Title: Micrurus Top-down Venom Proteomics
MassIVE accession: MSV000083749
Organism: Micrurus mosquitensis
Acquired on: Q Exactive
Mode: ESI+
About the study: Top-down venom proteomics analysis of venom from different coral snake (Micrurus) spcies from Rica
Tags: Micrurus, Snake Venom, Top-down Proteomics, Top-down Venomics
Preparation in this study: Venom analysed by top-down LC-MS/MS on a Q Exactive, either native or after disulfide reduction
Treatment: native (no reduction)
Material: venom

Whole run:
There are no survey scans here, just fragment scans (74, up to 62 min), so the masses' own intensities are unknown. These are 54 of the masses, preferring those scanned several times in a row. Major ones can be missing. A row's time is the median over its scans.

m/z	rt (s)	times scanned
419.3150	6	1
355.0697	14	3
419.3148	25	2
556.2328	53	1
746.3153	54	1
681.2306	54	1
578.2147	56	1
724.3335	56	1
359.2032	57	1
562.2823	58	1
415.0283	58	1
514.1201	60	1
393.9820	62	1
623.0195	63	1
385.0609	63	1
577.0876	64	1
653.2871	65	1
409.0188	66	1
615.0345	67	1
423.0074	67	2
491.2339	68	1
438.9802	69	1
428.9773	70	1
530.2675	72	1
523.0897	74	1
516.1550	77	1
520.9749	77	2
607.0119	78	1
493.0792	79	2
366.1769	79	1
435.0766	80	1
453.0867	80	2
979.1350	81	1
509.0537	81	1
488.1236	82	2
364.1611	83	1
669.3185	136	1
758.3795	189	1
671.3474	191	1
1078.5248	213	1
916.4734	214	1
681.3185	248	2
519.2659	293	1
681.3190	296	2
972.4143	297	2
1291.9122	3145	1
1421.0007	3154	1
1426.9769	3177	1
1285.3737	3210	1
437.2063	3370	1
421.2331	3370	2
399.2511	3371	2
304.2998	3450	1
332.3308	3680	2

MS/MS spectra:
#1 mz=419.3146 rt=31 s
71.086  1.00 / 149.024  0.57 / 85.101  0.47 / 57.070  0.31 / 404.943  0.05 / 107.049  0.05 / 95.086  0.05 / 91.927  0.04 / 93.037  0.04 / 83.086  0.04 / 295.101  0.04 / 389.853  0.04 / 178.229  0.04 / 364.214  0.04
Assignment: C26H43O4+; most likely C26H42O4 as [M+H]+. No structure assigned. Confidence 0.95. Likely class: Benzene and substituted derivatives.
Peaks: m/z 149.024 C8H5O3+ | m/z 107.049 C7H7O+ | m/z 95.086 C7H11+ | m/z 85.101 C6H13+ | m/z 71.086 C5H11+ | m/z 57.070 C4H9+

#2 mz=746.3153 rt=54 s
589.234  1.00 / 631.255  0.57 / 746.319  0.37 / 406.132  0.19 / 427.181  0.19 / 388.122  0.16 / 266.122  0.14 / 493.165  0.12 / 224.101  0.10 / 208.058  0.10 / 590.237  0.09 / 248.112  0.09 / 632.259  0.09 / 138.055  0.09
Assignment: C28H49N7NaO15+; most likely C28H49N7O15 as [M+Na]+. No structure assigned. Another ion of the same compound would help confirm this. Confidence 0.76.
Peaks: m/z 746.319 C28H49N7NaO15+ precursor | m/z 266.122 C9H17N5NaO3+ | m/z 248.112 C9H15N5NaO2+ | m/z 224.101 C8H15N3NaO3+ | m/z 138.055 C7H8NO2+

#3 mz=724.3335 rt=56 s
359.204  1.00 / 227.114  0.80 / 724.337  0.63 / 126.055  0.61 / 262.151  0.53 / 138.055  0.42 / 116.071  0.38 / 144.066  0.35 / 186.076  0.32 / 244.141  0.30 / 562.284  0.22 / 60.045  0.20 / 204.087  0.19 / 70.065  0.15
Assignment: Comes out with scan 2, and the two masses fit one molecule, C28H49N7O15, as [M+Na]+ there and [M+H]+ here. So this ion is probably C28H50N7O15+.
Peaks: m/z 724.337 C28H50N7O15+ precursor | m/z 562.284 C22H40N7O10+ (loss of C6H10O5) | m/z 359.204 C14H27N6O5+ | m/z 262.151 C9H20N5O4+ | m/z 244.141 C9H18N5O3+ | m/z 227.114 C9H15N4O3+ | m/z 204.087 C8H14NO5+ | m/z 186.076 C8H12NO4+ | m/z 144.066 C6H10NO3+ | m/z 138.055 C7H8NO2+ | m/z 126.055 C6H8NO2+ | m/z 116.071 C5H10NO2+ | m/z 70.065 C4H8N+ | m/z 60.045 C2H6NO+

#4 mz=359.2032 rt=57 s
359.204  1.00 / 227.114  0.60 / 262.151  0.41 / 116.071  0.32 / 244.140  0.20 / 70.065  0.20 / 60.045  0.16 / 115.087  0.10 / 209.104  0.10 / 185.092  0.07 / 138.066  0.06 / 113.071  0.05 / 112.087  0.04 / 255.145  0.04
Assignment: C14H27N6O5+; most likely C14H26N6O5 as [M+H]+. No structure assigned. Confidence 0.98. Likely class: Polypeptides.
Chance of each structure for C14H26N6O5 [M+H]+: Ser-Arg-Pro, NC(N)=NCCCC(NC(=O)C(N)CO)C(=O)N1CCCC1C(=O)O 0.48 | none of these 0.52
Peaks: m/z 359.204 C14H27N6O5+ precursor | m/z 262.151 C9H20N5O4+ (loss of C5H7NO) | m/z 255.145 C11H19N4O3+ (loss of C3H8N2O2) | m/z 244.140 C9H18N5O3+ (loss of C5H9NO2) | m/z 227.114 C9H15N4O3+ (loss of C5H12N2O2) | m/z 209.104 C9H13N4O2+ (loss of C5H14N2O3) | m/z 185.092 C8H13N2O3+ (loss of C6H14N4O2) | m/z 138.066 C6H8N3O+ | m/z 116.071 C5H10NO2+ | m/z 115.087 C5H11N2O+ | m/z 113.071 C5H9N2O+ | m/z 112.087 C5H10N3+ | m/z 70.065 C4H8N+ | m/z 60.045 C2H6NO+

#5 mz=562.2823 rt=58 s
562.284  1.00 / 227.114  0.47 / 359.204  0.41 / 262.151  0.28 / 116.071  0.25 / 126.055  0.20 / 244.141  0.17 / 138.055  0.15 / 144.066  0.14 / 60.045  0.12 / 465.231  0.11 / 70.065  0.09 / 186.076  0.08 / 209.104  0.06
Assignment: C22H40N7O10+; most likely C22H39N7O10 as [M+H]+. No structure assigned. Confidence 1.00.
Chance of each structure for C22H39N7O10 [M+H]+: CC(=O)NC1C(OCC(N)C(=O)NC(CCCNC(=N)N)C(=O)N2CCCC2C(=O)O)OC(CO)C(O)C1O (in silico) 0.18 | none of these 0.82
Peaks: m/z 562.284 C22H40N7O10+ precursor | m/z 465.231 C17H33N6O9+ (loss of C5H7NO) | m/z 359.204 C14H27N6O5+ | m/z 262.151 C9H20N5O4+ | m/z 244.141 C9H18N5O3+ | m/z 227.114 C9H15N4O3+ | m/z 209.104 C9H13N4O2+ | m/z 186.076 C8H12NO4+ | m/z 144.066 C6H10NO3+ | m/z 138.055 C7H8NO2+ | m/z 126.055 C6H8NO2+ | m/z 116.071 C5H10NO2+ | m/z 70.065 C4H8N+ | m/z 60.045 C2H6NO+

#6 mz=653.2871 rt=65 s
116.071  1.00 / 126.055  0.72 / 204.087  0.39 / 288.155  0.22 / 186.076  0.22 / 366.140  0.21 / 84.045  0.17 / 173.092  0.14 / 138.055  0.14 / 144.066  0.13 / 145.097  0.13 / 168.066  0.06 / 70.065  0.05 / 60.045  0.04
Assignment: C26H45N4O15+; most likely C26H44N4O15 as [M+H]+. No structure assigned. Confidence 0.97. Likely class: Polypeptides.
Chance of each structure for C26H44N4O15 [M+H]+: CC(=O)NC1C(OC(C)C(N)C(=O)NC(C)C(=O)N2CCCC2C(=O)O)OC(CO)C(O)C1OC1OC(CO)C(O)C(O)C1O (in silico) 0.18 | none of these 0.82
Peaks: m/z 366.140 C14H24NO10+ | m/z 288.155 C12H22N3O5+ | m/z 204.087 C8H14NO5+ | m/z 186.076 C8H12NO4+ | m/z 173.092 C7H13N2O3+ | m/z 168.066 C8H10NO3+ | m/z 145.097 C6H13N2O2+ | m/z 144.066 C6H10NO3+ | m/z 138.055 C7H8NO2+ | m/z 126.055 C6H8NO2+ | m/z 116.071 C5H10NO2+ | m/z 84.045 C4H6NO+ | m/z 70.065 C4H8N+ | m/z 60.045 C2H6NO+

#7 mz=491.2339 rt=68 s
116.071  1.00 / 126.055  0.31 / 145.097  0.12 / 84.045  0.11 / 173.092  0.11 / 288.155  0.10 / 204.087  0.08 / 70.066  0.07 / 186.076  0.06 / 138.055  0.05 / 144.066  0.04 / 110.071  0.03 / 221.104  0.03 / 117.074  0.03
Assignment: C20H35N4O10+; most likely C20H34N4O10 as [M+H]+. No structure assigned. Confidence 1.00.
Chance of each structure for C20H34N4O10 [M+H]+: CC(=O)NC1C(OC(C)C(N)C(=O)NC(C)C(=O)N2CCCC2C(=O)O)OC(CO)C(O)C1O (in silico) 0.18 | none of these 0.82
Peaks: m/z 288.155 C12H22N3O5+ | m/z 204.087 C8H14NO5+ | m/z 186.076 C8H12NO4+ | m/z 173.092 C7H13N2O3+ | m/z 145.097 C6H13N2O2+ | m/z 144.066 C6H10NO3+ | m/z 138.055 C7H8NO2+ | m/z 126.055 C6H8NO2+ | m/z 116.071 C5H10NO2+ | m/z 84.045 C4H6NO+ | m/z 70.066 C4H8N+

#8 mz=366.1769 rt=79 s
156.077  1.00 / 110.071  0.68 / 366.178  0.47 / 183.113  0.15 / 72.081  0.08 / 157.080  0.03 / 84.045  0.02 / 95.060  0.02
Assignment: [M+H-H2O]+ of C16H25N5O6; a weak lead is CC(C)C(NC(=O)C(N)CCC(=O)O)C(=O)NC(Cc1cnc[nH]1)C(=O)O or something close to it. Confidence 0.51.
Chance of each structure: CC(C)C(NC(=O)C(N)CCC(=O)O)C(=O)NC(Cc1cnc[nH]1)C(=O)O as [M+H-H2O]+ 0.41 | CC(C)C(NC(=O)C1CCC(=O)N1)C(=O)NC(Cc1cnc[nH]1)C(=O)O as [M+H]+ (in silico) 0.06 | none of these 0.53
Peaks: m/z 366.178 C16H24N5O5+ precursor | m/z 183.113 C9H15N2O2+ (loss of C7H9N3O3) | m/z 156.077 C6H10N3O2+ | m/z 110.071 C5H8N3+ | m/z 72.081 C4H10N+

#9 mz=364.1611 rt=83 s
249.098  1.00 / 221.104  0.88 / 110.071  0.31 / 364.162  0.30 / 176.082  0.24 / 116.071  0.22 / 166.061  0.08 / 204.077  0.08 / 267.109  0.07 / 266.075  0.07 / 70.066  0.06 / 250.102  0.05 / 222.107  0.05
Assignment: [M+H]+, C16H21N5O5, C(Cc1cnc[nH]1)(NC(=O)C1CCC(=O)N1)C(=O)N1CCCC1C(=O)O, Pglu-his-pro [level 2]. Belongs to Polypeptides.
Peaks: m/z 364.162 C16H22N5O5+ precursor | m/z 267.109 C11H15N4O4+ (loss of C5H7NO) | m/z 249.098 C11H13N4O3+ (loss of C5H9NO2) | m/z 221.104 C10H13N4O2+ (piece *C(Cc1cnc[nH]1)NC(=O)C1CCC(=O)N1) | m/z 204.077 C10H10N3O2+ (loss of C6H12N2O3) | m/z 176.082 C9H10N3O+ (loss of C7H12N2O4) | m/z 166.061 C7H8N3O2+ (loss of C9H14N2O3) | m/z 116.071 C5H10NO2+ | m/z 110.071 C5H8N3+ histidine immonium | m/z 70.066 C4H8N+ pyrrolinium (proline/pyrrolidine immonium)

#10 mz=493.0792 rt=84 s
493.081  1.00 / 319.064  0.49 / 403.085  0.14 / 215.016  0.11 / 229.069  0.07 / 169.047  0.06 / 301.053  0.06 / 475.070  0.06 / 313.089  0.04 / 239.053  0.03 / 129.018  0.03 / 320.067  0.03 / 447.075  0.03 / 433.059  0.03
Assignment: C16H22NaO16+; most likely C16H22O16 as [M+Na]+. No structure assigned. Confidence 0.99. Likely class: Carboxylic acids and derivatives.
Chance of each structure for C16H22O16 [M+Na]+: O=C(O)CC(O)(CC(=O)OCC(O)C(O)COC(=O)CC(O)(CC(=O)O)C(=O)O)C(=O)O (in silico) 0.18 | O=C(O)CC(O)(CC(=O)OCC(O)C(CO)OC(=O)CC(O)(CC(=O)O)C(=O)O)C(=O)O (in silico) 0.03 | none of these 0.79
Peaks: m/z 493.081 C16H22NaO16+ precursor | m/z 475.070 C16H20NaO15+ (loss of H2O) | m/z 447.075 C15H20NaO14+ (loss of CH2O2) | m/z 433.059 C14H18NaO14+ (loss of C2H4O2) | m/z 403.085 C14H20NaO12+ (loss of C2H2O4) | m/z 319.064 C10H16NaO10+ (loss of C6H6O6) | m/z 313.089 C12H18NaO8+ (loss of C4H4O8) | m/z 301.053 C10H14NaO9+ (loss of C6H8O7) | m/z 239.053 C9H12NaO6+ | m/z 229.069 C8H14NaO6+ | m/z 215.016 C6H8NaO7+ | m/z 169.047 C6H10NaO4+ | m/z 129.018 C5H5O4+

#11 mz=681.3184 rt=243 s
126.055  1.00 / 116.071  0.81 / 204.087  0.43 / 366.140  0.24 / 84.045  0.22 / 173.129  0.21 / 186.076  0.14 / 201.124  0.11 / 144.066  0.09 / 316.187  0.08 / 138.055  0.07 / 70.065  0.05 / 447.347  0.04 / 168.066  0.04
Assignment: C28H49N4O15+; most likely C28H48N4O15 as [M+H]+. No structure assigned. Confidence 0.84.
Peaks: m/z 366.140 C14H24NO10+ | m/z 316.187 C14H26N3O5+ | m/z 204.087 C8H14NO5+ | m/z 201.124 C9H17N2O3+ | m/z 186.076 C8H12NO4+ | m/z 173.129 C8H17N2O2+ | m/z 144.066 C6H10NO3+ | m/z 138.055 C7H8NO2+ | m/z 126.055 C6H8NO2+ | m/z 116.071 C5H10NO2+ | m/z 84.045 C4H6NO+ | m/z 70.065 C4H8N+

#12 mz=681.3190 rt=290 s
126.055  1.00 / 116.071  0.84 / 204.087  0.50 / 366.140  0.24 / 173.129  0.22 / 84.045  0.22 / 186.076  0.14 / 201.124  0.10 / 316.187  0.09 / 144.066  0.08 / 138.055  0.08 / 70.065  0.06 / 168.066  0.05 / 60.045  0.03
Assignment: C28H49N4O15+; most likely C28H48N4O15 as [M+H]+. No structure assigned. Confidence 0.84.
Peaks: m/z 366.140 C14H24NO10+ | m/z 316.187 C14H26N3O5+ | m/z 204.087 C8H14NO5+ | m/z 201.124 C9H17N2O3+ | m/z 186.076 C8H12NO4+ | m/z 173.129 C8H17N2O2+ | m/z 168.066 C8H10NO3+ | m/z 144.066 C6H10NO3+ | m/z 138.055 C7H8NO2+ | m/z 126.055 C6H8NO2+ | m/z 116.071 C5H10NO2+ | m/z 84.045 C4H6NO+ | m/z 70.065 C4H8N+

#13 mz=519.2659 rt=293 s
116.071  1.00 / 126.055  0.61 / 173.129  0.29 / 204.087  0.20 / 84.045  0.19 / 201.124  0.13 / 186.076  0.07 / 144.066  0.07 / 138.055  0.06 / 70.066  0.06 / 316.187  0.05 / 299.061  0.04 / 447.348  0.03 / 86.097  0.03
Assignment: C22H39N4O10+; most likely C22H38N4O10 as [M+H]+. No structure assigned. Confidence 1.00. Likely class: Carboxylic acids and derivatives.
Peaks: m/z 316.187 C14H26N3O5+ | m/z 204.087 C8H14NO5+ | m/z 201.124 C9H17N2O3+ | m/z 186.076 C8H12NO4+ | m/z 173.129 C8H17N2O2+ | m/z 144.066 C6H10NO3+ | m/z 138.055 C7H8NO2+ | m/z 126.055 C6H8NO2+ | m/z 116.071 C5H10NO2+ | m/z 84.045 C4H6NO+ | m/z 70.066 C4H8N+

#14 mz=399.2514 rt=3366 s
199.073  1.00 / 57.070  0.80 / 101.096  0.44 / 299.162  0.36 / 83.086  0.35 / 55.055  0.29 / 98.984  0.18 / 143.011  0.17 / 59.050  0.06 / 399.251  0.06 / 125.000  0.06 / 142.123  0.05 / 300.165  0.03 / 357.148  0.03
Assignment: Best structure, with high confidence: Tri(butoxyethyl)phosphate, CCCCOCCOP(=O)(OCCOCCCC)OCCOCCCC (C18H39O7P, [M+H]+). Confidence 0.97. Likely class: Organic phosphoric acids and derivatives.
Chance of each structure for C18H39O7P [M+H]+: Tri(butoxyethyl)phosphate, CCCCOCCOP(=O)(OCCOCCCC)OCCOCCCC 0.97 | none of these 0.03
Peaks: m/z 399.251 C18H40O7P+ precursor | m/z 299.162 C12H28O6P+ (piece *OP(=O)(OCCOCCCC)OCCOCCCC) | m/z 199.073 C6H16O5P+ | m/z 143.011 C2H8O5P+ | m/z 125.000 C2H6O4P+ | m/z 101.096 C6H13O+ (piece *CCOCCCC) | m/z 98.984 H4O4P+ | m/z 83.086 C6H11+ | m/z 59.050 C3H7O+ | m/z 57.070 C4H9+ (piece *CCCC) | m/z 55.055 C4H7+

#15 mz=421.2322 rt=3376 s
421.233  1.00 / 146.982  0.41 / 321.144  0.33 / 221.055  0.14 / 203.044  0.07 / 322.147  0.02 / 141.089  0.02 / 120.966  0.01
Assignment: Comes out with scan 14, and together they fit one molecule, C18H39O7P, as [M+H]+ there and [M+Na]+ here. The ion is then C18H39NaO7P+.
Chance of each structure for C18H39O7P [M+Na]+: Tri(butoxyethyl)phosphate, CCCCOCCOP(=O)(OCCOCCCC)OCCOCCCC 0.17 | none of these 0.83
Peaks: m/z 421.233 C18H39NaO7P+ precursor | m/z 321.144 C12H27NaO6P+ (loss of C6H12O) | m/z 221.055 C6H15NaO5P+ | m/z 203.044 C6H13NaO4P+ | m/z 146.982 C2H5NaO4P+ | m/z 141.089 C6H14NaO2+

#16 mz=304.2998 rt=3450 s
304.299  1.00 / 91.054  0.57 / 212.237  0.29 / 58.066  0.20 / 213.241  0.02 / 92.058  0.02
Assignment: [M]+ of C21H38N: Benzododecinium, CCCCCCCCCCCC[N+](C)(C)Cc1ccccc1, or an isomer much like it. Confidence 0.97. Likely class: Benzene and substituted derivatives.
Peaks: m/z 304.299 C21H38N+ precursor | m/z 212.237 C14H30N+ (loss of C7H8) | m/z 91.054 C7H7+ | m/z 58.066 C3H8N+

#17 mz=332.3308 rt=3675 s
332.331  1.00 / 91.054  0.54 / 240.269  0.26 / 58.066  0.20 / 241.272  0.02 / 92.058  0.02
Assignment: [M]+ of C23H42N: Benzyl-dimethyl-tetradecylammonium, CCCCCCCCCCCCCC[N+](C)(C)Cc1ccccc1, or an isomer much like it. Confidence 0.97. Likely class: Benzene and substituted derivatives.
Peaks: m/z 332.331 C23H42N+ precursor | m/z 240.269 C16H34N+ (loss of C7H8) | m/z 91.054 C7H7+ | m/z 58.066 C3H8N+

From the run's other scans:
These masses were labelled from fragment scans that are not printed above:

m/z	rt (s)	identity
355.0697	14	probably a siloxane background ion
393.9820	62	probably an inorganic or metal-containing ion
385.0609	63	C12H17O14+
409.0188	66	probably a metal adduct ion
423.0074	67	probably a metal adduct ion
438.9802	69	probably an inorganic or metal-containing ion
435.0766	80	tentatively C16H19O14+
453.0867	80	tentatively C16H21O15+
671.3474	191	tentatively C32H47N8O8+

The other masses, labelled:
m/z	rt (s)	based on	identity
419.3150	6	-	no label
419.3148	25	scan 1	probably C26H42O4 [M+H]+
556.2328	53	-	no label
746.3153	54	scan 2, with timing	probably [M+Na]+ of the molecule that gives 724.3335 (C28H49N7O15)
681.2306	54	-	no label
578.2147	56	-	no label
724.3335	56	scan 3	probably C28H49N7O15 [M+H]+
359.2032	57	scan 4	probably C14H26N6O5 [M+H]+
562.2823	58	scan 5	probably C22H39N7O10 [M+H]+
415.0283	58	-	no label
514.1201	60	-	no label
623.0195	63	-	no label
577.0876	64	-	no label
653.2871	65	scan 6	probably C26H44N4O15 [M+H]+
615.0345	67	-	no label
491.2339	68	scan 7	probably C20H34N4O10 [M+H]+
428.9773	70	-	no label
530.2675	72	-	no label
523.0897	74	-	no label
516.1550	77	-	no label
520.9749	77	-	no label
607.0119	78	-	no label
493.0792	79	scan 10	probably C16H22O16 [M+Na]+
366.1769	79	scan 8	tentatively CC(C)C(NC(=O)C(N)CCC(=O)O)C(=O)NC(Cc1cnc[nH]1)C(=O)O or an isomer, C16H25N5O6 [M+H-H2O]+
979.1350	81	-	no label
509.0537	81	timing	probably [M+K]+ of the molecule that gives 493.0792 (C16H22O16)
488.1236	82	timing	probably [M+NH4]+ of the molecule that gives 493.0792 (C16H22O16)
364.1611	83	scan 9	putatively Pglu-his-pro, C16H21N5O5 [M+H]+
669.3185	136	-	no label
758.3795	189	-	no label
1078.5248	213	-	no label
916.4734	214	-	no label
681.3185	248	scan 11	probably C28H48N4O15 [M+H]+
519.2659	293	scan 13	probably C22H38N4O10 [M+H]+
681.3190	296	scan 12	probably C28H48N4O15 [M+H]+
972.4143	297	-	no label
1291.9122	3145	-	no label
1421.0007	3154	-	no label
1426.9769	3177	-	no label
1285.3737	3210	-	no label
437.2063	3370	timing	probably [M+K]+ of the molecule that gives 399.2511 (Tri(butoxyethyl)phosphate), usually a lab contaminant
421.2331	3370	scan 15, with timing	probably [M+Na]+ of the molecule that gives 399.2511 (Tri(butoxyethyl)phosphate), usually a lab contaminant
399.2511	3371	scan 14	Tri(butoxyethyl)phosphate, C18H39O7P [M+H]+, usually a lab contaminant
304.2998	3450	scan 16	Benzododecinium or an isomer, C21H38N [M]+, usually a lab contaminant
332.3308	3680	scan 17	Benzyl-dimethyl-tetradecylammonium or an isomer, C23H42N [M]+, usually a lab contaminant

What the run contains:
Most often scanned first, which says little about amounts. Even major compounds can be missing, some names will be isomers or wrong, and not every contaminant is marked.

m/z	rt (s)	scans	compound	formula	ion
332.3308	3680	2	Benzyl-dimethyl-tetradecylammonium or an isomer, usually a lab contaminant	C23H42N	[M]+
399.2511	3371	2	Tri(butoxyethyl)phosphate, usually a lab contaminant	C18H39O7P	[M+H]+
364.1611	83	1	putatively Pglu-his-pro	C16H21N5O5	[M+H]+
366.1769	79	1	tentatively CC(C)C(NC(=O)C(N)CCC(=O)O)C(=O)NC(Cc1cnc[nH]1)C(=O)O or an isomer	C16H25N5O6	[M+H-H2O]+
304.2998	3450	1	Benzododecinium or an isomer, usually a lab contaminant	C21H38N	[M]+